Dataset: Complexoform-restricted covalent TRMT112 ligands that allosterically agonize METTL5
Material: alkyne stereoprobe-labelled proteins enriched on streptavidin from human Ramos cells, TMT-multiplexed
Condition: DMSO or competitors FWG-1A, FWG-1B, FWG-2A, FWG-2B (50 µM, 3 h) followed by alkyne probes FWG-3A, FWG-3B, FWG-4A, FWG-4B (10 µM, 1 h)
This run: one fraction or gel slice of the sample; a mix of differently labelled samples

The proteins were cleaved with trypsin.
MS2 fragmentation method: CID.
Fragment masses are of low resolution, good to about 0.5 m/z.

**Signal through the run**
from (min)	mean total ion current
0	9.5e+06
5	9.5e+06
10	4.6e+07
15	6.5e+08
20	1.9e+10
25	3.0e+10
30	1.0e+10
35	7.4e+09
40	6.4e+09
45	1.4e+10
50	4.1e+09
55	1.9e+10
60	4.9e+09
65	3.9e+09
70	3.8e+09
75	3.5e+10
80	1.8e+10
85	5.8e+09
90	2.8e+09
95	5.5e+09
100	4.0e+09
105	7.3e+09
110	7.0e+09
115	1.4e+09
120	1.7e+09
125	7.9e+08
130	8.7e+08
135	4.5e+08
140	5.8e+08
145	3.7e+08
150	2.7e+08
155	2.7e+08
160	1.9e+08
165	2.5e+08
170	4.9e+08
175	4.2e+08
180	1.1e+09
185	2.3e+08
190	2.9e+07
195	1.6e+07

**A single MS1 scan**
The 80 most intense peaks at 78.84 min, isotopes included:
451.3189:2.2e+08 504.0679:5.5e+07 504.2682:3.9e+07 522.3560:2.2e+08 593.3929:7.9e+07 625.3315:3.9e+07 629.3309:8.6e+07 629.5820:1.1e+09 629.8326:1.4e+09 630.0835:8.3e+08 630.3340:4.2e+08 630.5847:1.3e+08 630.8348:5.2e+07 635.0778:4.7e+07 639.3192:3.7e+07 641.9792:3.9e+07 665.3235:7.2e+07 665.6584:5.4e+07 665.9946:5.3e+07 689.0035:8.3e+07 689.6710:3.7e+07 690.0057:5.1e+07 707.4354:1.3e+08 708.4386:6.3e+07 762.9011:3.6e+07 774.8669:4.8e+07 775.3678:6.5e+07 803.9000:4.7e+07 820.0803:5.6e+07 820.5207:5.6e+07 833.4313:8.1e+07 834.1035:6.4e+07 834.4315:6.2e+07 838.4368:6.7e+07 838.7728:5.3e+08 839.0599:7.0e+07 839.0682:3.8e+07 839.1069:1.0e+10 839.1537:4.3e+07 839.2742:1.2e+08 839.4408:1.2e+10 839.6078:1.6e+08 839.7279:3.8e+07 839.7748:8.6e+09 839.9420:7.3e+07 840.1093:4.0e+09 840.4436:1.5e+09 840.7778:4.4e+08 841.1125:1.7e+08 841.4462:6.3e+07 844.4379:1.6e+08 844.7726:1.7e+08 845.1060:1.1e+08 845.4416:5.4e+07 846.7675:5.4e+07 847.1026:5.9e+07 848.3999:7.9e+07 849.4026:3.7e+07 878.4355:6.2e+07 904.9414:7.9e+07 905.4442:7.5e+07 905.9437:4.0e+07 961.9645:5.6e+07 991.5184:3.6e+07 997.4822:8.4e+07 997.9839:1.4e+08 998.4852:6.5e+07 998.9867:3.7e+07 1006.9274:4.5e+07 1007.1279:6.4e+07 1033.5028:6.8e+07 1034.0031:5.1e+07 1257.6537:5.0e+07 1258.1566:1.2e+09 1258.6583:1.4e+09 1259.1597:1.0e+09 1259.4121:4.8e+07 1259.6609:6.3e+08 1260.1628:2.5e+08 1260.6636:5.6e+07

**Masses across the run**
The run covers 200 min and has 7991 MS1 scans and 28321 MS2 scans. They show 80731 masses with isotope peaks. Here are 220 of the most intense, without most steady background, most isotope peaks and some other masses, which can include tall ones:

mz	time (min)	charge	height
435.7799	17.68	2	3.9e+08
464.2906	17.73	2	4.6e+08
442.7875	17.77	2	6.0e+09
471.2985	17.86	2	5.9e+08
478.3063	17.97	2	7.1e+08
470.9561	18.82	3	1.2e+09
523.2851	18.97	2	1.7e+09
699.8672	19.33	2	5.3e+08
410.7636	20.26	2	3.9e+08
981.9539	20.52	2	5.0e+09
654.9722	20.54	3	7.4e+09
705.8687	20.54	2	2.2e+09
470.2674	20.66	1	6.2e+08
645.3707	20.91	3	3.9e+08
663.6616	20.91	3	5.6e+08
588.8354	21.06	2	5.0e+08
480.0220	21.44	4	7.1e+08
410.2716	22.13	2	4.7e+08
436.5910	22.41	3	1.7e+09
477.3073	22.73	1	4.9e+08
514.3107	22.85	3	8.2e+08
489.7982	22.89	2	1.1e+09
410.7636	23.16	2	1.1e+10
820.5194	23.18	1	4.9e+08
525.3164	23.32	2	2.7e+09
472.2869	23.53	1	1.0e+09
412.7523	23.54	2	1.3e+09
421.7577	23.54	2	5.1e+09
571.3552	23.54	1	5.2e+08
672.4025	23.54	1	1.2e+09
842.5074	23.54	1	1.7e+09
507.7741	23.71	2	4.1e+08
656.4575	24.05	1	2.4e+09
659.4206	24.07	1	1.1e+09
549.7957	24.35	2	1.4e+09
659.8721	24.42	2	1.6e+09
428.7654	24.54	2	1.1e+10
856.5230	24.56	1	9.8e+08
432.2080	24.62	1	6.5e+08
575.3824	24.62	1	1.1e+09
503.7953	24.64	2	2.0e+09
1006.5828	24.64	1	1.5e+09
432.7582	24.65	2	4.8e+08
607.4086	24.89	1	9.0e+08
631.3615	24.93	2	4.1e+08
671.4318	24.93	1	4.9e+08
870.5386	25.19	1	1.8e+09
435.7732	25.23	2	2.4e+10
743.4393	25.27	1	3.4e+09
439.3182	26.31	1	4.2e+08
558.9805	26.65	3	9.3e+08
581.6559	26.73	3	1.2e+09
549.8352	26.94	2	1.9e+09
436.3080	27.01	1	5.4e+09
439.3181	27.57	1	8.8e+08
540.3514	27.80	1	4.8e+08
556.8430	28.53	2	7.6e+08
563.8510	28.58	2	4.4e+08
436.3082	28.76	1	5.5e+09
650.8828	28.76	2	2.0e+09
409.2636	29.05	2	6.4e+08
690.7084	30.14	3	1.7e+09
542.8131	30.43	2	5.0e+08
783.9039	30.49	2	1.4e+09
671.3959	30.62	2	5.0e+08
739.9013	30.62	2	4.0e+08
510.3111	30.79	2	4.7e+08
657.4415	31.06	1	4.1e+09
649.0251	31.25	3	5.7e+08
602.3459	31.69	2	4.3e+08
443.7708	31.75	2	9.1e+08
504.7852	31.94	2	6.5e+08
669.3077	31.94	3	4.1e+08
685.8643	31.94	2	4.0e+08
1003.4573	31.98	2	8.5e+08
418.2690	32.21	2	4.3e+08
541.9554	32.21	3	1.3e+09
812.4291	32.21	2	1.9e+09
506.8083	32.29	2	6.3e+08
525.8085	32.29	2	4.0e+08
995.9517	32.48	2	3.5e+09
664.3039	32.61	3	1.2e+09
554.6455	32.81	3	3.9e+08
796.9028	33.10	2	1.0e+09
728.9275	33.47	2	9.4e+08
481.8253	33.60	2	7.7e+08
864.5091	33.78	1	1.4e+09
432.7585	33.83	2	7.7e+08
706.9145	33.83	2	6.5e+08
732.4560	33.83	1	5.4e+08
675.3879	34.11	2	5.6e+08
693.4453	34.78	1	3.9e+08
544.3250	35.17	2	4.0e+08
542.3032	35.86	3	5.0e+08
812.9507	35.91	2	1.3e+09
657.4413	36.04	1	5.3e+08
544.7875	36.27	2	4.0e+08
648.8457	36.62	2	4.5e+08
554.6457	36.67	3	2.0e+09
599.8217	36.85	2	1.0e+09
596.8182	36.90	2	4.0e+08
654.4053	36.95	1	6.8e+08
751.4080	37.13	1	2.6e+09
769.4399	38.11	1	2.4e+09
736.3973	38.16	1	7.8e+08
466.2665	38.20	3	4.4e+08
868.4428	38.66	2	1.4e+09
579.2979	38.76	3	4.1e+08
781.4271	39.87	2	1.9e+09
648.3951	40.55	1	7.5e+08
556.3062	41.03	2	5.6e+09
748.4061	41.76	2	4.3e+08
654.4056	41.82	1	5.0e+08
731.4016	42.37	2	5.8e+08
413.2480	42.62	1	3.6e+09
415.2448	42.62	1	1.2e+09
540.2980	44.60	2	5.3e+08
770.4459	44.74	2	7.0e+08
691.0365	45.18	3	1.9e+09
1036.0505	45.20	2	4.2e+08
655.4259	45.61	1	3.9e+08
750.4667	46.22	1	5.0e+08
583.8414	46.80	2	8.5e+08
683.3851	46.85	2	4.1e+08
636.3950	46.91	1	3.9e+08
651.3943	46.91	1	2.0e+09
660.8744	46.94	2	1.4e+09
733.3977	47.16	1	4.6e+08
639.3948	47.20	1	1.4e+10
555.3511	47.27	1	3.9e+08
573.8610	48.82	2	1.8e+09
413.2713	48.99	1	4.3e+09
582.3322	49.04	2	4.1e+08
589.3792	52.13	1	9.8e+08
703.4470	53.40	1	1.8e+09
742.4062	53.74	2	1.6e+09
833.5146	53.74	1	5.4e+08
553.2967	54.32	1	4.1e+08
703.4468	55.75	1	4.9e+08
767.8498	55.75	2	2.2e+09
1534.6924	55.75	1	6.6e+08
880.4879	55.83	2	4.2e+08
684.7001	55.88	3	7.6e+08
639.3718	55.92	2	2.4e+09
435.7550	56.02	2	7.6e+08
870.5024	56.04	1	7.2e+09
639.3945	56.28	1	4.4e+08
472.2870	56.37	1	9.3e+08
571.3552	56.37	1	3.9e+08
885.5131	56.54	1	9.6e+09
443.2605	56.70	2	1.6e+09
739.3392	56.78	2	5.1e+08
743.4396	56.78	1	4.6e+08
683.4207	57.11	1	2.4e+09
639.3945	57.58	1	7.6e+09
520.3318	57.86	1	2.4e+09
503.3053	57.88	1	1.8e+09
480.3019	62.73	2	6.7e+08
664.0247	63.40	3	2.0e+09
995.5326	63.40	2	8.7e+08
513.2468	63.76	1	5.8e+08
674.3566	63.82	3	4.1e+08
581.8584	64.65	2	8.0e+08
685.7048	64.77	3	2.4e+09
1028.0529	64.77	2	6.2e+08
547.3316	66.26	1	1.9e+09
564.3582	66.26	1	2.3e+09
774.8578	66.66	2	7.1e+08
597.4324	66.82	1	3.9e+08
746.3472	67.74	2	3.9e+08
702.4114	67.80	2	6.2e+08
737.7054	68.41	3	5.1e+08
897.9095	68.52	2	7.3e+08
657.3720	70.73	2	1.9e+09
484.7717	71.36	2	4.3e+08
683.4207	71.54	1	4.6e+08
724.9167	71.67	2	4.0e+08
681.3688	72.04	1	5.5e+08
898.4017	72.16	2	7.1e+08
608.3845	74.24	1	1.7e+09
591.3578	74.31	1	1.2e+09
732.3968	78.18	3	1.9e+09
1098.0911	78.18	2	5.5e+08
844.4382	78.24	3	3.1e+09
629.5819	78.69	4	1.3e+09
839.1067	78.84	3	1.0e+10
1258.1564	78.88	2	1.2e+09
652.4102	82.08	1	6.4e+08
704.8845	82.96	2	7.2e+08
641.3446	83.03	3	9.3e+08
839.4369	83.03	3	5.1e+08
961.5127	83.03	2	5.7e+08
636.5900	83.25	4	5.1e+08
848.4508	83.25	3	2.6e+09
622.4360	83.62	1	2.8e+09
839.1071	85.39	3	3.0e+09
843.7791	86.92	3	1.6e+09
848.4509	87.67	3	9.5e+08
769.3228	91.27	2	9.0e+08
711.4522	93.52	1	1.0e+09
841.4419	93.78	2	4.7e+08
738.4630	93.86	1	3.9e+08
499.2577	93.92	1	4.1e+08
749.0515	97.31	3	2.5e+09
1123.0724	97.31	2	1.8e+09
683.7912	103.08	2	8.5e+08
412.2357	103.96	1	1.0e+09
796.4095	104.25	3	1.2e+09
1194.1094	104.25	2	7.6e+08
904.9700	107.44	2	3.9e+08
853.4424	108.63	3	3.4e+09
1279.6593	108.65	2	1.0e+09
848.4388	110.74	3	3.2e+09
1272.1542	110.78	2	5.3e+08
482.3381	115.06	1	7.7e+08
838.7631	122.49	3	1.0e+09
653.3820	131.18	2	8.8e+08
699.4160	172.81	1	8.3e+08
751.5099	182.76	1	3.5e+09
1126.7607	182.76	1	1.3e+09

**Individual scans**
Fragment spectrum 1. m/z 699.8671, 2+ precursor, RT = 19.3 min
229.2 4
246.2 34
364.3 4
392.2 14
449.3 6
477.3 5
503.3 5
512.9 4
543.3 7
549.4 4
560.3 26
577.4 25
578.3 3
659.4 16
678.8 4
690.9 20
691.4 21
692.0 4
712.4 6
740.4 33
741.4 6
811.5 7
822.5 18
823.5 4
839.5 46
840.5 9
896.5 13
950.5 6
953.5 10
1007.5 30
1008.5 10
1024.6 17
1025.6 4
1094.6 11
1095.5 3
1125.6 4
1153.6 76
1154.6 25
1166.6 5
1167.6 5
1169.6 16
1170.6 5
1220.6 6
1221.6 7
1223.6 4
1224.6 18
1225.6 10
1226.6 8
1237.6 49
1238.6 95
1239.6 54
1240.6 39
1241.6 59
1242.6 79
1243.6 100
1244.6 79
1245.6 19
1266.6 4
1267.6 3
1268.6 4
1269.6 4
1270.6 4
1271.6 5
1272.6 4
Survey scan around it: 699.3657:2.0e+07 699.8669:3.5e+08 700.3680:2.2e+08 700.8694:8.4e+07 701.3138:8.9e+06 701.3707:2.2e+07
Best match: (+304.21)-SGQYVGGAEAR
Confidence: 99%
Protein: Streptavidin (P22629, Streptomyces avidinii), a common contaminant
Annotation:
229.2 4 y2-NH3
246.2 34 y2
364.3 4 a1
392.2 14 b1
449.3 6 b2
477.3 5 unknown
503.3 5 y5
512.9 4 unknown
543.3 7 y6-NH3
549.4 4 a3
560.3 26 y6 or b3-NH3
577.4 25 b3
578.3 3 b3 iso1
659.4 16 y7
678.8 4 unknown
690.9 20 prec-H2O(2+)
691.4 21 unknown
692.0 4 unknown
712.4 6 a4
740.4 33 b4
741.4 6 b4 iso1
811.5 7 a5
822.5 18 y8
823.5 4 y8 iso1
839.5 46 b5
840.5 9 b5 iso1
896.5 13 b6
950.5 6 y9
953.5 10 b7
1007.5 30 y10
1008.5 10 y10 iso1
1024.6 17 b8
1025.6 4 b8 iso1
1094.6 11 unknown
1095.5 3 unknown
1125.6 4 a9
1153.6 76 b9
1154.6 25 b9 iso1
1166.6 5 unknown
1167.6 5 unknown
1169.6 16 unknown
1170.6 5 unknown
1220.6 6 unknown
1221.6 7 unknown
1223.6 4 unknown
1224.6 18 b10
1225.6 10 b10 iso1
1226.6 8 unknown
1237.6 49 unknown
1238.6 95 unknown
1239.6 54 unknown
1240.6 39 unknown
1241.6 59 unknown
1242.6 79 unknown
1243.6 100 unknown
1244.6 79 unknown
1245.6 19 unknown
1266.6 4 unknown
1267.6 3 unknown
1268.6 4 unknown
1269.6 4 unknown
1270.6 4 unknown
1271.6 5 unknown
1272.6 4 unknown

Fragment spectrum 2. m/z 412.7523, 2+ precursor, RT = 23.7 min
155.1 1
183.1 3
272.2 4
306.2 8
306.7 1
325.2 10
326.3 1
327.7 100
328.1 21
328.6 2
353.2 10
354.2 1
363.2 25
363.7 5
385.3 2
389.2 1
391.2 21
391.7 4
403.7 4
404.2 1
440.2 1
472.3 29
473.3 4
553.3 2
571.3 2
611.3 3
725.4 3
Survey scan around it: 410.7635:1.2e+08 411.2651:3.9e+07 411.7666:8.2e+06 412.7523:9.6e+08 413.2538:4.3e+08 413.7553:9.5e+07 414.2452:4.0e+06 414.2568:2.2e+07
Best match: (+42.01)-AGGVLPLR
Confidence: 70%
Protein: TM2 domain-containing protein 3 (TM2D3, Q9BRN9), if the peptide is right
Annotation:
155.1 1 unknown
183.1 3 unknown
272.2 4 unknown
306.2 8 unknown
306.7 1 unknown
325.2 10 unknown
326.3 1 unknown
327.7 100 y6(2+)
328.1 21 unknown
328.6 2 unknown
353.2 10 unknown
354.2 1 unknown
363.2 25 unknown
363.7 5 unknown
385.3 2 y3
389.2 1 unknown
391.2 21 unknown
391.7 4 unknown
403.7 4 prec-H2O(2+)
404.2 1 unknown
440.2 1 b5
472.3 29 unknown
473.3 4 unknown
553.3 2 unknown
571.3 2 unknown
611.3 3 unknown
725.4 3 unknown

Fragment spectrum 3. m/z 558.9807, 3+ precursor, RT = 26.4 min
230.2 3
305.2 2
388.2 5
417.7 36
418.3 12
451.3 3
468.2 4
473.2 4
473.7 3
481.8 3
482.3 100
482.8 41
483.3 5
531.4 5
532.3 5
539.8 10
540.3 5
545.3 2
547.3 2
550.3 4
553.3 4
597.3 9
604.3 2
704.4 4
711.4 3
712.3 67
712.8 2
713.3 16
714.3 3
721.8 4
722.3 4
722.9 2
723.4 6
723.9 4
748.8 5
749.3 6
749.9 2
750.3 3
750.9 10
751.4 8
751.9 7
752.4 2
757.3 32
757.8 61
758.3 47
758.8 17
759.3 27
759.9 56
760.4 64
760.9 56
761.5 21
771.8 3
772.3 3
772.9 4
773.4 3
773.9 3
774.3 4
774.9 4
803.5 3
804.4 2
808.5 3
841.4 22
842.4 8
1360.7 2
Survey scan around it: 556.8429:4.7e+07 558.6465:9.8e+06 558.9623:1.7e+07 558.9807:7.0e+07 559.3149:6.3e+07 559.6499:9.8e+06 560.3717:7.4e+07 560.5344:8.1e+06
Best match: (+304.21)-YEDEINK(+304.21)R
Confidence: 99%
Protein: Keratin, type II cytoskeletal 1 (KRT1, P04264) (or a close relative), a common contaminant
Annotation:
230.2 3 unknown
305.2 2 unknown
388.2 5 unknown
417.7 36 y4(2+)
418.3 12 unknown
451.3 3 unknown
468.2 4 b1
473.2 4 unknown
473.7 3 unknown
481.8 3 unknown
482.3 100 y5(2+)
482.8 41 unknown
483.3 5 unknown
531.4 5 unknown
532.3 5 unknown
539.8 10 y6(2+)
540.3 5 unknown
545.3 2 unknown
547.3 2 unknown
550.3 4 unknown
553.3 4 unknown
597.3 9 b2
604.3 2 y7(2+)
704.4 4 y3-NH3
711.4 3 unknown
712.3 67 b3
712.8 2 unknown
713.3 16 unknown
714.3 3 unknown
721.8 4 unknown
722.3 4 unknown
722.9 2 unknown
723.4 6 unknown
723.9 4 unknown
748.8 5 unknown
749.3 6 unknown
749.9 2 unknown
750.3 3 unknown
750.9 10 b7(2+)
751.4 8 unknown
751.9 7 unknown
752.4 2 unknown
757.3 32 unknown
757.8 61 unknown
758.3 47 unknown
758.8 17 unknown
759.3 27 unknown
759.9 56 unknown
760.4 64 unknown
760.9 56 unknown
761.5 21 unknown
771.8 3 unknown
772.3 3 unknown
772.9 4 unknown
773.4 3 unknown
773.9 3 unknown
774.3 4 unknown
774.9 4 unknown
803.5 3 unknown
804.4 2 unknown
808.5 3 unknown
841.4 22 b4
842.4 8 b4 iso1
1360.7 2 unknown

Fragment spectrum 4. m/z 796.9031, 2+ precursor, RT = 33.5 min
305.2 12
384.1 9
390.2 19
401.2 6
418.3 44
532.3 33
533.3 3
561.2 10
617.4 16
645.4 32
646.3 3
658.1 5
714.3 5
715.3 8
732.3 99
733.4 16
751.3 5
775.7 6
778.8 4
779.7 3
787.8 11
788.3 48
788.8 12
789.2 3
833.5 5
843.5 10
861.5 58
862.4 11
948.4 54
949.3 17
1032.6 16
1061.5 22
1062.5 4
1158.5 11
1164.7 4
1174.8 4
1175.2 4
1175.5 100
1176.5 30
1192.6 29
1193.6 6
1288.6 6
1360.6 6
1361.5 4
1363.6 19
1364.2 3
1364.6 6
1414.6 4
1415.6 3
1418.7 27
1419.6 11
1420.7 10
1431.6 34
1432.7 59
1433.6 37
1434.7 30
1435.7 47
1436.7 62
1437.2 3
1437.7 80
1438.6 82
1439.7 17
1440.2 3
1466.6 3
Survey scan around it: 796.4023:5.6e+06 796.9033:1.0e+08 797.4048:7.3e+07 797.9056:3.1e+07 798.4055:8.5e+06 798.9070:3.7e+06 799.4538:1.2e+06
Best match: (+304.21)-INISEGNC(+57.02)PER
Confidence: 99%
Protein: Poly(rC)-binding protein 1 (PCBP1, Q15365) (or a close relative)
Annotation:
305.2 12 unknown
384.1 9 y3-NH3
390.2 19 a1
401.2 6 y3
418.3 44 b1
532.3 33 b2
533.3 3 b2 iso1
561.2 10 y4
617.4 16 a3
645.4 32 b3
646.3 3 b3 iso1
658.1 5 unknown
714.3 5 unknown
715.3 8 unknown
732.3 99 y6
733.4 16 y6 iso1
751.3 5 unknown
775.7 6 unknown
778.8 4 unknown
779.7 3 unknown
787.8 11 unknown
788.3 48 prec-H2O(2+)
788.8 12 unknown
789.2 3 unknown
833.5 5 a5
843.5 10 b5-H2O
861.5 58 b5
862.4 11 b5 iso1
948.4 54 y8
949.3 17 y8 iso1
1032.6 16 b7
1061.5 22 y9
1062.5 4 y9 iso1
1158.5 11 y10-NH3
1164.7 4 a8
1174.8 4 unknown
1175.2 4 unknown
1175.5 100 y10
1176.5 30 y10 iso1
1192.6 29 b8
1193.6 6 b8 iso1
1288.6 6 unknown
1360.6 6 unknown
1361.5 4 unknown
1363.6 19 unknown
1364.2 3 unknown
1364.6 6 unknown
1414.6 4 unknown
1415.6 3 unknown
1418.7 27 b10
1419.6 11 b10 iso1
1420.7 10 unknown
1431.6 34 unknown
1432.7 59 unknown
1433.6 37 unknown
1434.7 30 unknown
1435.7 47 unknown
1436.7 62 unknown
1437.2 3 unknown
1437.7 80 unknown
1438.6 82 unknown
1439.7 17 unknown
1440.2 3 unknown
1466.6 3 unknown

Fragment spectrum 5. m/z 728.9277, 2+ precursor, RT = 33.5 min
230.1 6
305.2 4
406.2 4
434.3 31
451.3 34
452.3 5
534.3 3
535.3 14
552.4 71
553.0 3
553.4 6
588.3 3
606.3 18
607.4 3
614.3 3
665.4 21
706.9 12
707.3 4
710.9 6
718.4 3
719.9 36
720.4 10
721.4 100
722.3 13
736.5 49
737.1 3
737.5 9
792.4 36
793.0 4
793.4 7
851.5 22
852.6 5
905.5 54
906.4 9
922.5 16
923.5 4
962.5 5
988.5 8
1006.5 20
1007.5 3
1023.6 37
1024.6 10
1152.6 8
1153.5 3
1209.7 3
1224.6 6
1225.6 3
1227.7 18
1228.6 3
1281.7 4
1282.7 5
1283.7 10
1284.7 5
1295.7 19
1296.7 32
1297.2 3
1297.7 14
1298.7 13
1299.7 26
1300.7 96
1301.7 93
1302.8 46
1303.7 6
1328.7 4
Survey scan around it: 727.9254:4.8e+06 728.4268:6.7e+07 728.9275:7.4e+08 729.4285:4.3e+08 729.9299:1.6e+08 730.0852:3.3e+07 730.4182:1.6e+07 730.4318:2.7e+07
Best match: (+304.21)-ETADAITK(+304.21)
Confidence: 99%
Protein: Receptor expression-enhancing protein 5 (REEP5, Q00765)
Annotation:
230.1 6 unknown
305.2 4 unknown
406.2 4 a1
434.3 31 b1
451.3 34 y1
452.3 5 y1 iso1
534.3 3 y2-H2O
535.3 14 b2
552.4 71 y2
553.0 3 unknown
553.4 6 unknown
588.3 3 b3-H2O
606.3 18 b3
607.4 3 b3 iso1
614.3 3 unknown
665.4 21 y3
706.9 12 unknown
707.3 4 unknown
710.9 6 unknown
718.4 3 y4-H2O
719.9 36 prec-H2O(2+)
720.4 10 unknown
721.4 100 b4
722.3 13 b4 iso1
736.5 49 y4
737.1 3 unknown
737.5 9 unknown
792.4 36 b5
793.0 4 unknown
793.4 7 unknown
851.5 22 y5
852.6 5 y5 iso1
905.5 54 b6
906.4 9 b6 iso1
922.5 16 y6
923.5 4 y6 iso1
962.5 5 unknown
988.5 8 b7-H2O
1006.5 20 b7
1007.5 3 b7 iso1
1023.6 37 y7
1024.6 10 y7 iso1
1152.6 8 unknown
1153.5 3 unknown
1209.7 3 unknown
1224.6 6 unknown
1225.6 3 unknown
1227.7 18 unknown
1228.6 3 unknown
1281.7 4 unknown
1282.7 5 unknown
1283.7 10 unknown
1284.7 5 unknown
1295.7 19 unknown
1296.7 32 unknown
1297.2 3 unknown
1297.7 14 unknown
1298.7 13 unknown
1299.7 26 unknown
1300.7 96 unknown
1301.7 93 unknown
1302.8 46 unknown
1303.7 6 unknown
1328.7 4 unknown

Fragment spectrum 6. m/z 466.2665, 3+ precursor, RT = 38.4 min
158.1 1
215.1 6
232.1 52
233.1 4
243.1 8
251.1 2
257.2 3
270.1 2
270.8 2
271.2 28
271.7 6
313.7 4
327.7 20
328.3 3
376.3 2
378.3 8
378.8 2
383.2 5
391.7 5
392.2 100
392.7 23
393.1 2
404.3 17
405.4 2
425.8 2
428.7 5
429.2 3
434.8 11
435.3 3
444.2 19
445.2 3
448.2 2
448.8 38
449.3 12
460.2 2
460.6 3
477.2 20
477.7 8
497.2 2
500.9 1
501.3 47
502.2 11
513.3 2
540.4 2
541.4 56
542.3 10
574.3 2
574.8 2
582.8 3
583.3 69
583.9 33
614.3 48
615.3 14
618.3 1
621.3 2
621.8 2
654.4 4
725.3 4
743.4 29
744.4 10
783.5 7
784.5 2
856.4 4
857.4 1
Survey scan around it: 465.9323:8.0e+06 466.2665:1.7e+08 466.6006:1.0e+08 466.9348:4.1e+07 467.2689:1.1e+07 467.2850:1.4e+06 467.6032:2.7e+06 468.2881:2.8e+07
Best match: (+304.21)-VHIEIGPDGR
Confidence: 99%
Protein: Heterogeneous nuclear ribonucleoprotein H (HNRNPH1, P31943) (or a close relative)
Annotation:
158.1 1 unknown
215.1 6 y2-NH3
232.1 52 y2
233.1 4 unknown
243.1 8 unknown
251.1 2 unknown
257.2 3 unknown
270.1 2 unknown
270.8 2 unknown
271.2 28 b2(2+)
271.7 6 unknown
313.7 4 unknown
327.7 20 b3(2+)
328.3 3 unknown
376.3 2 unknown
378.3 8 unknown
378.8 2 unknown
383.2 5 unknown
391.7 5 unknown
392.2 100 b4(2+)
392.7 23 unknown
393.1 2 unknown
404.3 17 b1
405.4 2 b1 iso1
425.8 2 unknown
428.7 5 y8(2+)
429.2 3 unknown
434.8 11 unknown
435.3 3 unknown
444.2 19 y4
445.2 3 y4 iso1
448.2 2 unknown
448.8 38 b5(2+)
449.3 12 unknown
460.2 2 unknown
460.6 3 unknown
477.2 20 b6(2+)
477.7 8 unknown
497.2 2 unknown
500.9 1 unknown
501.3 47 y5
502.2 11 y5 iso1
513.3 2 a2
540.4 2 unknown
541.4 56 b2
542.3 10 b2 iso1
574.3 2 unknown
574.8 2 unknown
582.8 3 unknown
583.3 69 b8(2+)
583.9 33 unknown
614.3 48 y6
615.3 14 y6 iso1
618.3 1 unknown
621.3 2 unknown
621.8 2 unknown
654.4 4 b3
725.3 4 y7-H2O
743.4 29 y7
744.4 10 y7 iso1
783.5 7 b4
784.5 2 b4 iso1
856.4 4 y8
857.4 1 y8 iso1

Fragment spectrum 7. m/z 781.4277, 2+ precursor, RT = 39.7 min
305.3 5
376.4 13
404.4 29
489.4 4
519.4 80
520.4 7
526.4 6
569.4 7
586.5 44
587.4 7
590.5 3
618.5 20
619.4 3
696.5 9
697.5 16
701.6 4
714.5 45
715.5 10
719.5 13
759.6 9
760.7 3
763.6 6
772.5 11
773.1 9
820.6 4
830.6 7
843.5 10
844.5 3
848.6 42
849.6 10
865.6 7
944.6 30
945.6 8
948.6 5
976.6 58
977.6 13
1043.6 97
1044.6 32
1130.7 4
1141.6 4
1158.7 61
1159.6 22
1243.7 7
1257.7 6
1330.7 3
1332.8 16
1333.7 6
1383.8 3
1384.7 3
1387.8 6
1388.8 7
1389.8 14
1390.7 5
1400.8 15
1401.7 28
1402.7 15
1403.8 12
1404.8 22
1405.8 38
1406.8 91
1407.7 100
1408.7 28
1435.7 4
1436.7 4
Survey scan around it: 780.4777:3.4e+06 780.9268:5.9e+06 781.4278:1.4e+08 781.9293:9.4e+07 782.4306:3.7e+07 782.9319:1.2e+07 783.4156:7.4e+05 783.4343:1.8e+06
Best match: (+304.21)-VDVTEQPGLSGR
Confidence: 99%
Protein: Thioredoxin-related transmembrane protein 1 (TMX1, Q9H3N1)
Annotation:
305.3 5 unknown
376.4 13 a1
404.4 29 b1
489.4 4 y5
519.4 80 b2
520.4 7 b2 iso1
526.4 6 unknown
569.4 7 y6-NH3
586.5 44 y6
587.4 7 y6 iso1
590.5 3 a3
618.5 20 b3
619.4 3 b3 iso1
696.5 9 y7-H2O
697.5 16 y7-NH3
701.6 4 b4-H2O
714.5 45 y7
715.5 10 y7 iso1
719.5 13 b4
759.6 9 unknown
760.7 3 unknown
763.6 6 unknown
772.5 11 prec-H2O(2+)
773.1 9 unknown
820.6 4 a5
830.6 7 b5-H2O
843.5 10 y8
844.5 3 y8 iso1
848.6 42 b5
849.6 10 b5 iso1
865.6 7 unknown
944.6 30 y9
945.6 8 y9 iso1
948.6 5 a6
976.6 58 b6
977.6 13 b6 iso1
1043.6 97 y10
1044.6 32 y10 iso1
1130.7 4 b8
1141.6 4 y11-NH3
1158.7 61 y11
1159.6 22 y11 iso1
1243.7 7 b9
1257.7 6 unknown
1330.7 3 b10
1332.8 16 unknown
1333.7 6 unknown
1383.8 3 unknown
1384.7 3 unknown
1387.8 6 b11
1388.8 7 unknown
1389.8 14 unknown
1390.7 5 unknown
1400.8 15 unknown
1401.7 28 unknown
1402.7 15 unknown
1403.8 12 unknown
1404.8 22 unknown
1405.8 38 unknown
1406.8 91 unknown
1407.7 100 unknown
1408.7 28 unknown
1435.7 4 unknown
1436.7 4 unknown

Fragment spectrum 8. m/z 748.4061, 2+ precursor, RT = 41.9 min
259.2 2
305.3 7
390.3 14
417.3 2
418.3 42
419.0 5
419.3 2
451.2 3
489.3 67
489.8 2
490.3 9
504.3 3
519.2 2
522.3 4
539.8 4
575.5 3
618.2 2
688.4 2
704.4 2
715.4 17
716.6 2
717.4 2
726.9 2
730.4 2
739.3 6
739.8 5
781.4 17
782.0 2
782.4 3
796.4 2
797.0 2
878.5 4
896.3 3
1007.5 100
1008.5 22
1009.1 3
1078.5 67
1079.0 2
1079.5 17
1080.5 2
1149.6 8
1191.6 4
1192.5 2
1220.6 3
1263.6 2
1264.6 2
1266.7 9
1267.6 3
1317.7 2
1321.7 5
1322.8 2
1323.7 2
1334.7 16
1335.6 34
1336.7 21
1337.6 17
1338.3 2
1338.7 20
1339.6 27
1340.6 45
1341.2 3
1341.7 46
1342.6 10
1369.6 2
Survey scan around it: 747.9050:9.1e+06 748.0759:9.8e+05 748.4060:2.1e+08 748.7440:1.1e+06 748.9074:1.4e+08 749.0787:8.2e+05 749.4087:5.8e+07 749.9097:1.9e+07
Best match: (+304.21)-LAPEYEAAATR
Confidence: 99%
Protein: Protein disulfide-isomerase A3 (PDIA3, P30101)
Annotation:
259.2 2 unknown
305.3 7 unknown
390.3 14 a1
417.3 2 unknown
418.3 42 b1 or y4
419.0 5 unknown
419.3 2 unknown
451.2 3 unknown
489.3 67 y5 or b2
489.8 2 unknown
490.3 9 unknown
504.3 3 y9(2+)
519.2 2 unknown
522.3 4 unknown
539.8 4 y10(2+)
575.5 3 unknown
618.2 2 unknown
688.4 2 unknown
704.4 2 unknown
715.4 17 b4
716.6 2 unknown
717.4 2 unknown
726.9 2 unknown
730.4 2 unknown
739.3 6 prec-H2O(2+)
739.8 5 unknown
781.4 17 y7
782.0 2 unknown
782.4 3 unknown
796.4 2 unknown
797.0 2 unknown
878.5 4 b5
896.3 3 unknown
1007.5 100 y9
1008.5 22 y9 iso1
1009.1 3 unknown
1078.5 67 y10
1079.0 2 unknown
1079.5 17 unknown
1080.5 2 unknown
1149.6 8 b8
1191.6 4 unknown
1192.5 2 unknown
1220.6 3 b9
1263.6 2 unknown
1264.6 2 unknown
1266.7 9 unknown
1267.6 3 unknown
1317.7 2 unknown
1321.7 5 b10
1322.8 2 b10 iso1
1323.7 2 unknown
1334.7 16 unknown
1335.6 34 unknown
1336.7 21 unknown
1337.6 17 unknown
1338.3 2 unknown
1338.7 20 unknown
1339.6 27 unknown
1340.6 45 unknown
1341.2 3 unknown
1341.7 46 unknown
1342.6 10 unknown
1369.6 2 unknown

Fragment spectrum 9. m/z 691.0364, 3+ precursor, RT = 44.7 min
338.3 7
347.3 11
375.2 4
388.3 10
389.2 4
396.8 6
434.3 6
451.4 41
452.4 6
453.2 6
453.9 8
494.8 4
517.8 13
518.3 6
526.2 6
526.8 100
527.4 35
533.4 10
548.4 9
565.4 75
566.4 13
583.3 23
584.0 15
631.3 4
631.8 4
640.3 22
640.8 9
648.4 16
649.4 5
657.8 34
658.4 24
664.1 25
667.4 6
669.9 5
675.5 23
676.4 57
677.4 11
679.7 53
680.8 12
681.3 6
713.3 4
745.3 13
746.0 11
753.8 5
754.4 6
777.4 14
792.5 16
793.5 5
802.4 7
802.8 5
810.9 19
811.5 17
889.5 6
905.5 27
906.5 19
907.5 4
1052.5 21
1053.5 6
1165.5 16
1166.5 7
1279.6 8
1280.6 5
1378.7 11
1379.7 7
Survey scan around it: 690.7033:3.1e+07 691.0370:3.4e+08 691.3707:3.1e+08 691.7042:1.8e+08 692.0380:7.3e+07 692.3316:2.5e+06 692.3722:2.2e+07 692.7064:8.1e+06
Best match: (+304.21)-EVDEQM(+15.99)LNVQNK(+304.21)
Confidence: 99%
Protein: Tubulin beta chain (TUBB, P07437) (or a close relative)
Annotation:
338.3 7 unknown
347.3 11 y3(2+)
375.2 4 unknown
388.3 10 unknown
389.2 4 unknown
396.8 6 y4(2+)
434.3 6 b1
451.4 41 y1
452.4 6 y1 iso1
453.2 6 unknown
453.9 8 y5(2+)
494.8 4 unknown
517.8 13 b6-H2O(2+)
518.3 6 unknown
526.2 6 unknown
526.8 100 b6(2+)
527.4 35 unknown
533.4 10 b2
548.4 9 y2-NH3
565.4 75 y2
566.4 13 y2 iso1
583.3 23 b7(2+)
584.0 15 y7(2+)
631.3 4 unknown
631.8 4 unknown
640.3 22 b8(2+)
640.8 9 unknown
648.4 16 b3
649.4 5 b3 iso1
657.8 34 unknown
658.4 24 unknown
664.1 25 unknown
667.4 6 unknown
669.9 5 unknown
675.5 23 y3-H2O
676.4 57 y3-NH3
677.4 11 y3-NH3 iso1
679.7 53 unknown
680.8 12 unknown
681.3 6 unknown
713.3 4 unknown
745.3 13 unknown
746.0 11 unknown
753.8 5 b10(2+)
754.4 6 unknown
777.4 14 b4
792.5 16 y4
793.5 5 y4 iso1
802.4 7 unknown
802.8 5 unknown
810.9 19 unknown
811.5 17 unknown
889.5 6 y5-NH3
905.5 27 b5
906.5 19 y5
907.5 4 y5 iso1
1052.5 21 b6
1053.5 6 b6 iso1
1165.5 16 b7
1166.5 7 unknown
1279.6 8 b8
1280.6 5 b8 iso1
1378.7 11 b9
1379.7 7 b9 iso1

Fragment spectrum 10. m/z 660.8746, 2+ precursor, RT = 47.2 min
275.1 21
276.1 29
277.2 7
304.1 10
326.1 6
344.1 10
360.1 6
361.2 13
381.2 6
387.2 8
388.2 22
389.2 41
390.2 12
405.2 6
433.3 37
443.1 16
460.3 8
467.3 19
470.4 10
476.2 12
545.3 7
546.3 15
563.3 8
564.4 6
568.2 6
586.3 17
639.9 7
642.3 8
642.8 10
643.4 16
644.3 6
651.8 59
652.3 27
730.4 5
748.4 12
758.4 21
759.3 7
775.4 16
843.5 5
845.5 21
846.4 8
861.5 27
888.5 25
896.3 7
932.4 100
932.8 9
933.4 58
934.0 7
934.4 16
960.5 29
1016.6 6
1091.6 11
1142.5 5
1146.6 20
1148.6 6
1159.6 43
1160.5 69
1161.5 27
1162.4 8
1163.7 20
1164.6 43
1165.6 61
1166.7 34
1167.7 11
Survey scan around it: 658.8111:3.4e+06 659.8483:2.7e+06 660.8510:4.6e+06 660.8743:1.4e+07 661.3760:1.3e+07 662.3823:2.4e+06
Best match: (+304.21)-QLDSIVGER
Confidence: 99%
Protein: Keratin, type II cytoskeletal 6A (KRT6A, P02538) (or a close relative), a common contaminant
Annotation:
275.1 21 unknown
276.1 29 unknown
277.2 7 unknown
304.1 10 y2
326.1 6 unknown
344.1 10 y3-NH3
360.1 6 unknown
361.2 13 y3
381.2 6 unknown
387.2 8 unknown
388.2 22 y7(2+)
389.2 41 unknown
390.2 12 unknown
405.2 6 a1
433.3 37 b1
443.1 16 unknown
460.3 8 y4
467.3 19 unknown
470.4 10 unknown
476.2 12 unknown
545.3 7 unknown
546.3 15 b2
563.3 8 unknown
564.4 6 unknown
568.2 6 unknown
586.3 17 unknown
639.9 7 unknown
642.3 8 y6-H2O
642.8 10 unknown
643.4 16 b3-H2O or y6-NH3
644.3 6 unknown
651.8 59 prec-H2O(2+)
652.3 27 unknown
730.4 5 b4-H2O
748.4 12 b4
758.4 21 y7-NH3
759.3 7 y7-NH3 iso1
775.4 16 y7
843.5 5 b5-H2O
845.5 21 unknown
846.4 8 unknown
861.5 27 b5
888.5 25 y8
896.3 7 unknown
932.4 100 unknown
932.8 9 unknown
933.4 58 unknown
934.0 7 unknown
934.4 16 unknown
960.5 29 b6
1016.6 6 unknown
1091.6 11 unknown
1142.5 5 unknown
1146.6 20 b8
1148.6 6 unknown
1159.6 43 unknown
1160.5 69 unknown
1161.5 27 unknown
1162.4 8 unknown
1163.7 20 unknown
1164.6 43 unknown
1165.6 61 unknown
1166.7 34 unknown
1167.7 11 unknown

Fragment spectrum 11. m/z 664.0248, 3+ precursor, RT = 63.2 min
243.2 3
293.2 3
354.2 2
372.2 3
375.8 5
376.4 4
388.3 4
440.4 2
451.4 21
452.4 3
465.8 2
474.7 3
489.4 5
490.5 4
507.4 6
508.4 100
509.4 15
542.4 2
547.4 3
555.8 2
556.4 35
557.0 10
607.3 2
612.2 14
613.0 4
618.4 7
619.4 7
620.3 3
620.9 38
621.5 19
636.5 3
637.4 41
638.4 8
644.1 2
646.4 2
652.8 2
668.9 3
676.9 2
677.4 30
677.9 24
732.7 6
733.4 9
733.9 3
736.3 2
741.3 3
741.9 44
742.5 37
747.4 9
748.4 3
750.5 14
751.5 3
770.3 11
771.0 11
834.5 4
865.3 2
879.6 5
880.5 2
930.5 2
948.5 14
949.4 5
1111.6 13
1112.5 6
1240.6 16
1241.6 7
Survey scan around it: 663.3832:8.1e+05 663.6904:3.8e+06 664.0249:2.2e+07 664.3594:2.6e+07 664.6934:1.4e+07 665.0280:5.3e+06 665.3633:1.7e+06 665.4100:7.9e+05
Best match: (+304.21)-ALEESNYELEGK(+304.21)
Confidence: 99%
Protein: Keratin, type I cytoskeletal 10 (KRT10, P13645) (or a close relative), a common contaminant
Annotation:
243.2 3 unknown
293.2 3 unknown
354.2 2 unknown
372.2 3 unknown
375.8 5 y4(2+)
376.4 4 b1
388.3 4 unknown
440.4 2 y5(2+)
451.4 21 y1
452.4 3 y1 iso1
465.8 2 b6-H2O(2+)
474.7 3 b6(2+)
489.4 5 b2
490.5 4 unknown
507.4 6 unknown
508.4 100 y2
509.4 15 y2 iso1
542.4 2 unknown
547.4 3 b7-H2O(2+)
555.8 2 unknown
556.4 35 b7(2+)
557.0 10 unknown
607.3 2 unknown
612.2 14 b8-H2O(2+) or b8-NH3(2+)
613.0 4 unknown
618.4 7 b3
619.4 7 unknown
620.3 3 unknown
620.9 38 b8(2+)
621.5 19 unknown
636.5 3 unknown
637.4 41 y3
638.4 8 y3 iso1
644.1 2 unknown
646.4 2 unknown
652.8 2 unknown
668.9 3 unknown
676.9 2 unknown
677.4 30 b9(2+)
677.9 24 unknown
732.7 6 unknown
733.4 9 unknown
733.9 3 unknown
736.3 2 unknown
741.3 3 unknown
741.9 44 b10(2+)
742.5 37 unknown
747.4 9 b4
748.4 3 b4 iso1
750.5 14 y4
751.5 3 unknown
770.3 11 b11(2+)
771.0 11 unknown
834.5 4 b5
865.3 2 unknown
879.6 5 y5
880.5 2 y5 iso1
930.5 2 unknown
948.5 14 b6
949.4 5 b6 iso1
1111.6 13 b7
1112.5 6 b7 iso1
1240.6 16 b8
1241.6 7 b8 iso1

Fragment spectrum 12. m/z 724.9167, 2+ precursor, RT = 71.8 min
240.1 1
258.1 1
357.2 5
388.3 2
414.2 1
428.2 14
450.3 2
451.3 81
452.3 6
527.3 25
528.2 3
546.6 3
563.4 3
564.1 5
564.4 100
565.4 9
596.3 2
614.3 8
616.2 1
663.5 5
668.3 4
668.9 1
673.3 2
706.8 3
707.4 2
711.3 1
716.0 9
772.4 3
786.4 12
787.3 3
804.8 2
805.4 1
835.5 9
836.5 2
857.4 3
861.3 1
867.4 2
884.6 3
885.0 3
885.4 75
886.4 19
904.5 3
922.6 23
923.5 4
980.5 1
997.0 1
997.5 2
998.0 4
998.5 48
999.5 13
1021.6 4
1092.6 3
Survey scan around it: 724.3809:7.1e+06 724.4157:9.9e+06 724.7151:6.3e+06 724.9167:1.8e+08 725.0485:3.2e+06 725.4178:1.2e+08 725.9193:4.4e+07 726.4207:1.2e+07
Best match: (+42.01)-ASGVAVSDGVIK(+304.21)
Confidence: 99%
Protein: Cofilin-1 (CFL1, P23528)
Annotation:
240.1 1 b3-H2O
258.1 1 b3
357.2 5 b4
388.3 2 unknown
414.2 1 unknown
428.2 14 b5
450.3 2 unknown
451.3 81 y1
452.3 6 y1 iso1
527.3 25 b6
528.2 3 b6 iso1
546.6 3 unknown
563.4 3 unknown
564.1 5 unknown
564.4 100 y2
565.4 9 y2 iso1
596.3 2 b7-H2O
614.3 8 b7
616.2 1 unknown
663.5 5 y3
668.3 4 y11(2+)
668.9 1 unknown
673.3 2 unknown
706.8 3 unknown
707.4 2 unknown
711.3 1 b8-H2O
716.0 9 prec-H2O(2+)
772.4 3 unknown
786.4 12 b9
787.3 3 b9 iso1
804.8 2 unknown
805.4 1 unknown
835.5 9 y5
836.5 2 y5 iso1
857.4 3 a10
861.3 1 unknown
867.4 2 b10-H2O
884.6 3 unknown
885.0 3 unknown
885.4 75 b10
886.4 19 b10 iso1
904.5 3 y6-H2O
922.6 23 y6
923.5 4 y6 iso1
980.5 1 b11-H2O
997.0 1 unknown
997.5 2 unknown
998.0 4 unknown
998.5 48 b11
999.5 13 b11 iso1
1021.6 4 y7
1092.6 3 y8

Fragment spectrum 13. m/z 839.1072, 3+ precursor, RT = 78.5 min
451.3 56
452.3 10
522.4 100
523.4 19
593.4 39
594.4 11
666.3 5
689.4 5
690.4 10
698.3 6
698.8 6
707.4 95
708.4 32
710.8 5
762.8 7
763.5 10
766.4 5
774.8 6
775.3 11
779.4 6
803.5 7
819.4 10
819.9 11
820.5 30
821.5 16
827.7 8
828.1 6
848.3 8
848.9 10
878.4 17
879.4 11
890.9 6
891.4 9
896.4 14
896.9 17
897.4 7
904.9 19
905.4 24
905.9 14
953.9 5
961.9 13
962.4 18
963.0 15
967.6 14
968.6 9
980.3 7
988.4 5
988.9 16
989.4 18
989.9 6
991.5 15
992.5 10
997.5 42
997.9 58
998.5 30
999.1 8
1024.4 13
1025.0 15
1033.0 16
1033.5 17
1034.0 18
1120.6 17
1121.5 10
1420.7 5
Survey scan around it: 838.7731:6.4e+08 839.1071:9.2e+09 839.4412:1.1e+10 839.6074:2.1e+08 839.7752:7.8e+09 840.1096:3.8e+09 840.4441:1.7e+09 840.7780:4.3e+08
Best match: LGEHNIDVLEGNEQFINAAK(+304.21)
Confidence: 99%
Protein: Trypsin (P00761, Sus scrofa), a common contaminant
Annotation:
451.3 56 y1
452.3 10 y1 iso1
522.4 100 y2
523.4 19 y2 iso1
593.4 39 y3
594.4 11 y3 iso1
666.3 5 unknown
689.4 5 unknown
690.4 10 y4-NH3
698.3 6 y10(2+)
698.8 6 unknown
707.4 95 y4
708.4 32 y4 iso1
710.8 5 b13(2+)
762.8 7 y11(2+)
763.5 10 unknown
766.4 5 unknown
774.8 6 unknown
775.3 11 b14(2+)
779.4 6 b7
803.5 7 y5-NH3
819.4 10 unknown
819.9 11 y12(2+)
820.5 30 y5
821.5 16 y5 iso1
827.7 8 unknown
828.1 6 unknown
848.3 8 unknown
848.9 10 b15(2+)
878.4 17 b8
879.4 11 b8 iso1
890.9 6 unknown
891.4 9 unknown
896.4 14 b16-NH3(2+) or b16-H2O(2+)
896.9 17 unknown
897.4 7 unknown
904.9 19 unknown
905.4 24 b16(2+)
905.9 14 unknown
953.9 5 unknown
961.9 13 unknown
962.4 18 b17(2+)
963.0 15 unknown
967.6 14 y6
968.6 9 y6 iso1
980.3 7 unknown
988.4 5 b18-H2O(2+)
988.9 16 unknown
989.4 18 unknown
989.9 6 unknown
991.5 15 b9
992.5 10 b9 iso1
997.5 42 unknown
997.9 58 b18(2+)
998.5 30 unknown
999.1 8 unknown
1024.4 13 unknown
1025.0 15 unknown
1033.0 16 unknown
1033.5 17 b19(2+)
1034.0 18 unknown
1120.6 17 b10
1121.5 10 b10 iso1
1420.7 5 b13

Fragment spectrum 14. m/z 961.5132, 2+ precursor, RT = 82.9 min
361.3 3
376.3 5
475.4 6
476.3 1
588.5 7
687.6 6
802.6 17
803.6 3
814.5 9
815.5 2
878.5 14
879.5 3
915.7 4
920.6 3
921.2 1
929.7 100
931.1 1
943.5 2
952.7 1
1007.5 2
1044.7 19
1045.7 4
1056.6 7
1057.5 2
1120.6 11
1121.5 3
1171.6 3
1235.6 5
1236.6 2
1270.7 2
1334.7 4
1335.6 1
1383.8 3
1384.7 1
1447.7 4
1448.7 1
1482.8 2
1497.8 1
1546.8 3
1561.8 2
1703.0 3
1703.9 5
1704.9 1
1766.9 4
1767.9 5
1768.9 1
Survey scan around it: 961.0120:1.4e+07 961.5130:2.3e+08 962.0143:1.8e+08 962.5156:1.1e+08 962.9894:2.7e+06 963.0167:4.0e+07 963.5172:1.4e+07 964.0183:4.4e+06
Best match: (+304.21)-AVLVDLEPGTM(+15.99)DSVR
Confidence: 99%
Protein: Tubulin beta-4B chain (TUBB4B, P68371) (or a close relative)
Annotation:
361.3 3 y3
376.3 5 b1
475.4 6 b2
476.3 1 y4
588.5 7 b3
687.6 6 b4
802.6 17 b5
803.6 3 b5 iso1
814.5 9 unknown
815.5 2 unknown
878.5 14 y8
879.5 3 y8 iso1
915.7 4 b6
920.6 3 unknown
921.2 1 unknown
929.7 100 unknown
931.1 1 unknown
943.5 2 unknown
952.7 1 unknown
1007.5 2 unknown
1044.7 19 b7
1045.7 4 b7 iso1
1056.6 7 unknown
1057.5 2 unknown
1120.6 11 y10
1121.5 3 y10 iso1
1171.6 3 unknown
1235.6 5 y11
1236.6 2 y11 iso1
1270.7 2 unknown
1334.7 4 y12
1335.6 1 y12 iso1
1383.8 3 unknown
1384.7 1 unknown
1447.7 4 y13
1448.7 1 y13 iso1
1482.8 2 unknown
1497.8 1 unknown
1546.8 3 y14
1561.8 2 b12
1703.0 3 unknown
1703.9 5 unknown
1704.9 1 unknown
1766.9 4 unknown
1767.9 5 unknown
1768.9 1 unknown

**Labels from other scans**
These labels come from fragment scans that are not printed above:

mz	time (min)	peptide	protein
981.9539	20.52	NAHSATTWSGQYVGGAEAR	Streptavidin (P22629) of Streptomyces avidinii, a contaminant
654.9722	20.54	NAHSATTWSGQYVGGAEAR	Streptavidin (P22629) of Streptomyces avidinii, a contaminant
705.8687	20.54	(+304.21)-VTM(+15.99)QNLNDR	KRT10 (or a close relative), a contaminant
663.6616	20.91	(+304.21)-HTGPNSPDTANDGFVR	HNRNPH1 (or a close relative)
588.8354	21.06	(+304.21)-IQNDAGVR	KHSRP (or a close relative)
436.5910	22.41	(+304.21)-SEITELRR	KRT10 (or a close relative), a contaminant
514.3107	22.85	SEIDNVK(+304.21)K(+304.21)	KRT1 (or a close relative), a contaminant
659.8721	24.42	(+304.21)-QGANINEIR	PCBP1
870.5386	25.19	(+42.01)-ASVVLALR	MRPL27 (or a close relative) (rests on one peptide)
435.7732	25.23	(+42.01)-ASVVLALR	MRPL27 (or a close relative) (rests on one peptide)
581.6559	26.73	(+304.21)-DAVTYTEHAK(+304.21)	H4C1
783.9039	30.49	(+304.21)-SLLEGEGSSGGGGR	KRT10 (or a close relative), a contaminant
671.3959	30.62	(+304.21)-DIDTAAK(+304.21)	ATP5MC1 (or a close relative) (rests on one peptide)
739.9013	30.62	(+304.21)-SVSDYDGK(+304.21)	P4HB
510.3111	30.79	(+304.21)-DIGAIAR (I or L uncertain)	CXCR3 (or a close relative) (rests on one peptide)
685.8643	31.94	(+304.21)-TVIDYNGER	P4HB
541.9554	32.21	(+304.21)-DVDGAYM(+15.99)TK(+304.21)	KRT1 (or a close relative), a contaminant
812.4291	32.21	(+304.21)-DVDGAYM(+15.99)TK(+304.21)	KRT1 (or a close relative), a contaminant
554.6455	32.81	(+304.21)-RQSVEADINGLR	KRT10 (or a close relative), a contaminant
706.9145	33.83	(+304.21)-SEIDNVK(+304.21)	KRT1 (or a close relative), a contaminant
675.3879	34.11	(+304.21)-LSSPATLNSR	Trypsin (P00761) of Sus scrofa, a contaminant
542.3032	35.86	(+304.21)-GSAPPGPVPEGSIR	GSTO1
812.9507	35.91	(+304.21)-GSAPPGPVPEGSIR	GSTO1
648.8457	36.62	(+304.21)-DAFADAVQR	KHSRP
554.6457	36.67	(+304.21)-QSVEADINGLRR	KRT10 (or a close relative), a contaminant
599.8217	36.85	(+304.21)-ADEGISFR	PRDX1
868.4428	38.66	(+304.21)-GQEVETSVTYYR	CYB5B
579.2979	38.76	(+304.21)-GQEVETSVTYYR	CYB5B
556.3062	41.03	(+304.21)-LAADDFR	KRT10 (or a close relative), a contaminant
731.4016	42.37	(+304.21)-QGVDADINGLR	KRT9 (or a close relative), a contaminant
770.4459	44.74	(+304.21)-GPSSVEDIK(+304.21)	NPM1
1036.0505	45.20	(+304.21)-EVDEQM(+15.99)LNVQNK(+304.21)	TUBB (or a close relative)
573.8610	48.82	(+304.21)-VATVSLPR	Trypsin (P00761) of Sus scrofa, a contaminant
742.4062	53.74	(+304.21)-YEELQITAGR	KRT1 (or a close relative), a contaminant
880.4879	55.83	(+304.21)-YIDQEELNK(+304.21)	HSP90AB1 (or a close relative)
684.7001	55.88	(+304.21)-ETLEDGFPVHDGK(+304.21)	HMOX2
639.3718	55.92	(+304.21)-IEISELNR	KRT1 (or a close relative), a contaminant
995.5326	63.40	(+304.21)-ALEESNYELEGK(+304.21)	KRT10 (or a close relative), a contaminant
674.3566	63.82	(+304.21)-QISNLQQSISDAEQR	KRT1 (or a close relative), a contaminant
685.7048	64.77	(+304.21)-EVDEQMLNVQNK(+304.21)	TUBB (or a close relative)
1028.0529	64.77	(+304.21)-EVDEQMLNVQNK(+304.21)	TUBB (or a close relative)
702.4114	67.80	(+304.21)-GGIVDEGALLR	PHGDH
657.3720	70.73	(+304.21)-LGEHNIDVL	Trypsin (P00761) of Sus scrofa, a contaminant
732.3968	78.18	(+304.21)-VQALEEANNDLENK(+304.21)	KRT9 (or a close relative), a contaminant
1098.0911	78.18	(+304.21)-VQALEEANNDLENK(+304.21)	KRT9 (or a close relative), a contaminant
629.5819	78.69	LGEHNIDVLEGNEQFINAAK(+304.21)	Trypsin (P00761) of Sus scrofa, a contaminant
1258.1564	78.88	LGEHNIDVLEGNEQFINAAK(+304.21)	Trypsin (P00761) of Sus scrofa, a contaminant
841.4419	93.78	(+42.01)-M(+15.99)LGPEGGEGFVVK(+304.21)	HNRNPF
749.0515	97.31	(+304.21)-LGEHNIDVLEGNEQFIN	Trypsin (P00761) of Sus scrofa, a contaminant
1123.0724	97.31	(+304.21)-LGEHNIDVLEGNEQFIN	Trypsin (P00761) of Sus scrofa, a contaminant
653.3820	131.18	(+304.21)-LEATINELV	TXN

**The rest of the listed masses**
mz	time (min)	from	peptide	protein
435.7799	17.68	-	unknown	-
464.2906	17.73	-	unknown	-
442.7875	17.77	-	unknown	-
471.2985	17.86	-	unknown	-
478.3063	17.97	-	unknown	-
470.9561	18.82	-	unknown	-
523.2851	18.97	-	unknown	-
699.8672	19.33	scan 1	(+304.21)-SGQYVGGAEAR	Streptavidin (P22629) of Streptomyces avidinii, a contaminant
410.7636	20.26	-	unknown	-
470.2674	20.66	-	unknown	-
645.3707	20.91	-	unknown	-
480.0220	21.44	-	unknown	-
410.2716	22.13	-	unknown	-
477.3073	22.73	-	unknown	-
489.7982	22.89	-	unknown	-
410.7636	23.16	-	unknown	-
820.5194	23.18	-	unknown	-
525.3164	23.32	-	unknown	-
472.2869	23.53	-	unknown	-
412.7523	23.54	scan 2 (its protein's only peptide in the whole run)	(+42.01)-AGGVLPLR (uncertain)	TM2D3, if the peptide is right (rests on one peptide)
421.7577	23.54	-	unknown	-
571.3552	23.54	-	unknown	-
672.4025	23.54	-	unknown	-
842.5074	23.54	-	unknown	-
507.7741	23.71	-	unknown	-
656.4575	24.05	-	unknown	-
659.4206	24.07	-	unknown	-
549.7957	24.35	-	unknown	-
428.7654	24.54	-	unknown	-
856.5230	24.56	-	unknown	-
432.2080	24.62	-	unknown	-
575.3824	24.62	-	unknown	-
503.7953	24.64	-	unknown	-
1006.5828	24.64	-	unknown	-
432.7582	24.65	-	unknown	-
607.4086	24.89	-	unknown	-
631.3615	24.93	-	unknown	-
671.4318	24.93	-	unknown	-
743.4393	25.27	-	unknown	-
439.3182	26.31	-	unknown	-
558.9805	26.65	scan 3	(+304.21)-YEDEINK(+304.21)R	KRT1 (or a close relative), a contaminant
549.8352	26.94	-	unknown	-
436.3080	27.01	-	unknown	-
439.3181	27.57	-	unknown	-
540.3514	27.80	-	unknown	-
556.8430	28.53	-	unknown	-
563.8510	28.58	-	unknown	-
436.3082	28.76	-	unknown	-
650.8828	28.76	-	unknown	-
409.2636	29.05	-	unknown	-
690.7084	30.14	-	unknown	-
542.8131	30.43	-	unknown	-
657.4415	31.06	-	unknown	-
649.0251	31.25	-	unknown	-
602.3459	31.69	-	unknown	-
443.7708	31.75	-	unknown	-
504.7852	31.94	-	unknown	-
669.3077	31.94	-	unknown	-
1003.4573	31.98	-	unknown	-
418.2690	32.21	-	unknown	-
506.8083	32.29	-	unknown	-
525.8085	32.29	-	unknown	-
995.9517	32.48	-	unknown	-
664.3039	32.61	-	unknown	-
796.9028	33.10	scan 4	(+304.21)-INISEGNC(+57.02)PER	PCBP1 (or a close relative)
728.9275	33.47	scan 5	(+304.21)-ETADAITK(+304.21)	REEP5
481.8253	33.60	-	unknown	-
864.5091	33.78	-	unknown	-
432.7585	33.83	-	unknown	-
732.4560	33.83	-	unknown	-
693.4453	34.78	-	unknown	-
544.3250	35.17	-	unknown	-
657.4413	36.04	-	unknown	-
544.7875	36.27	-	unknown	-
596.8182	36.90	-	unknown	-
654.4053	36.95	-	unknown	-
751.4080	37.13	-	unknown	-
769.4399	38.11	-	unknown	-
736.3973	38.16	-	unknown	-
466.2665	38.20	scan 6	(+304.21)-VHIEIGPDGR	HNRNPH1 (or a close relative)
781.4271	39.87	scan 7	(+304.21)-VDVTEQPGLSGR	TMX1
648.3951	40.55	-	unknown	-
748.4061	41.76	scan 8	(+304.21)-LAPEYEAAATR	PDIA3
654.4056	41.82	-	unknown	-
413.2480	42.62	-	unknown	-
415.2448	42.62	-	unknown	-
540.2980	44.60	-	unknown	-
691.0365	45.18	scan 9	(+304.21)-EVDEQM(+15.99)LNVQNK(+304.21)	TUBB (or a close relative)
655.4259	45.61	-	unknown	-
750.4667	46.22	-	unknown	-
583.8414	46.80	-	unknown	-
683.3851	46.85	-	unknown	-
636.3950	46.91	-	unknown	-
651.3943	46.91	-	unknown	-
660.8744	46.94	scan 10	(+304.21)-QLDSIVGER	KRT6A (or a close relative), a contaminant
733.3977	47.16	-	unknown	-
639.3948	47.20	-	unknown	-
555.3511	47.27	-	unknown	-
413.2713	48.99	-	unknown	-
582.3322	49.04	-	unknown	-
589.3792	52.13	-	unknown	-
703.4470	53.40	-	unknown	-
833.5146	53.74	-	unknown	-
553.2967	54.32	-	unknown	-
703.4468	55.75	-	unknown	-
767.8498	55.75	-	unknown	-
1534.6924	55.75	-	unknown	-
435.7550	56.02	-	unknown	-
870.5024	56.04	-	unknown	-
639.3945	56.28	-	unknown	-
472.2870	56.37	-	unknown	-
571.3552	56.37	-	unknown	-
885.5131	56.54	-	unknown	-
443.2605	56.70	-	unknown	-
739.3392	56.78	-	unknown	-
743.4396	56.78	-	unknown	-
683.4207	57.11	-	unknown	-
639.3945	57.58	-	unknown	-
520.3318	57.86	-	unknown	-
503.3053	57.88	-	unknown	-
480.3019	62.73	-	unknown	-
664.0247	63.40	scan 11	(+304.21)-ALEESNYELEGK(+304.21)	KRT10 (or a close relative), a contaminant
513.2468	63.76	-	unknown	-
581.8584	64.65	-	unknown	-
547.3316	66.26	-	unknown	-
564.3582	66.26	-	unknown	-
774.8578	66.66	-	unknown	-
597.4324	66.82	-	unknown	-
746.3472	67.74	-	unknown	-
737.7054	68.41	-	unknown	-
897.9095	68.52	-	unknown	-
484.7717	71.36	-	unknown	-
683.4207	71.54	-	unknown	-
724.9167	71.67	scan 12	(+42.01)-ASGVAVSDGVIK(+304.21)	CFL1
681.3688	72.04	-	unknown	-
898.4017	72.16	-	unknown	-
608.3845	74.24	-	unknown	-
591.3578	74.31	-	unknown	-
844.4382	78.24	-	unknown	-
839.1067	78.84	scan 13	LGEHNIDVLEGNEQFINAAK(+304.21)	Trypsin (P00761) of Sus scrofa, a contaminant
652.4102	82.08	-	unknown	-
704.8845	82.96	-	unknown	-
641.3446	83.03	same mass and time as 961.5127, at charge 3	(+304.21)-AVLVDLEPGTM(+15.99)DSVR	TUBB4B (or a close relative)
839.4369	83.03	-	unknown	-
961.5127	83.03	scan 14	(+304.21)-AVLVDLEPGTM(+15.99)DSVR	TUBB4B (or a close relative)
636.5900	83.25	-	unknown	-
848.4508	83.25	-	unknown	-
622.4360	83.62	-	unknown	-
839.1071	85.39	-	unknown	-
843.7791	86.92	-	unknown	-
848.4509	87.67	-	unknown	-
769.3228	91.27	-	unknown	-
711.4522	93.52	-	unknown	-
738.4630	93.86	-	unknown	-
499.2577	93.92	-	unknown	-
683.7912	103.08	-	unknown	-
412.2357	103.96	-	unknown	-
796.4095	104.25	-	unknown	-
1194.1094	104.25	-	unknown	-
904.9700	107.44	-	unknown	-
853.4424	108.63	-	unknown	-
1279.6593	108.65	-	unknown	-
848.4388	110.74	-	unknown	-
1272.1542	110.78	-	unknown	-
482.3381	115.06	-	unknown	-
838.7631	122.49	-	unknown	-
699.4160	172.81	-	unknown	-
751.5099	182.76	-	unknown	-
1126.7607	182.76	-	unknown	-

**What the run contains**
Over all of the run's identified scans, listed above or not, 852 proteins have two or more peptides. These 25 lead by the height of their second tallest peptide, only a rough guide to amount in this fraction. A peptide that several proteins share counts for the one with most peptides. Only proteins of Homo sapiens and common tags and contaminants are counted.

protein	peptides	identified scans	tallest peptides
Trypsin (P00761, Sus scrofa), a common contaminant	19	240	1.0e+10 2.5e+09 1.9e+09
Keratin, type I cytoskeletal 10 (KRT10, P13645), a common contaminant	22	71	5.6e+09 2.2e+09 2.0e+09
Keratin, type II cytoskeletal 1 (KRT1, P04264), a common contaminant	32	86	2.4e+09 1.9e+09 1.6e+09
Keratin, type I cytoskeletal 9 (KRT9, P35527), a common contaminant	19	69	1.9e+09 1.1e+09 5.8e+08
Poly(rC)-binding protein 1 (PCBP1, Q15365)	9	35	1.6e+09 1.0e+09 1.4e+08
Actin, cytoplasmic 2 (ACTG1, P63261)	13	27	1.5e+09 5.7e+08 2.6e+08
Streptavidin (P22629, Streptomyces avidinii), a common contaminant	9	56	5.0e+09 5.3e+08 2.8e+08
Far upstream element-binding protein 2 (KHSRP, Q92945)	7	15	5.0e+08 4.5e+08 2.6e+08
Heterogeneous nuclear ribonucleoprotein H (HNRNPH1, P31943)	10	37	5.6e+08 4.4e+08 1.7e+08
Heat shock protein HSP 90-beta (HSP90AB1, P08238)	11	21	6.4e+08 4.2e+08 3.8e+08
Protein disulfide-isomerase (P4HB, P07237)	9	14	4.0e+08 4.0e+08 1.7e+08
Tubulin beta chain (TUBB, P07437)	33	146	2.4e+09 3.1e+08 2.4e+08
Acetyl-CoA carboxylase 1 (ACACA, Q13085)	38	80	3.8e+08 3.1e+08 2.9e+08
Histone H2B type 1-D (H2BC5, P58876) (or a close relative)	2	5	3.3e+09 3.1e+08
60 kDa heat shock protein, mitochondrial (HSPD1, P10809)	6	17	4.5e+08 3.0e+08 9.9e+07
Elongation factor 2 (EEF2, P13639)	9	16	3.5e+08 3.0e+08 3.5e+07
Thioredoxin (TXN, P10599)	6	10	8.8e+08 2.9e+08 1.4e+07
Keratin, type II cytoskeletal 6A (KRT6A, P02538), a common contaminant	8	12	1.4e+09 2.5e+08 1.1e+08
Fatty acid-binding protein 5 (FABP5, Q01469)	5	16	3.3e+08 2.4e+08 1.6e+08
Methylcrotonoyl-CoA carboxylase subunit alpha, mitochondrial (MCCC1, Q96RQ3)	19	39	2.3e+08 1.9e+08 1.3e+08
Keratin, type I cytoskeletal 14 (KRT14, P02533), a common contaminant	13	21	2.5e+08 1.9e+08 1.9e+08
Heme oxygenase 2 (HMOX2, P30519)	7	14	7.6e+08 1.9e+08 2.2e+07
ADP/ATP translocase 2 (SLC25A5, P05141)	3	6	2.8e+08 1.8e+08 2.1e+06
Thioredoxin-related transmembrane protein 1 (TMX1, Q9H3N1)	5	14	1.9e+09 1.7e+08 1.0e+08
Histone H4 (H4C1, P62805)	4	8	1.2e+09 1.7e+08 4.6e+07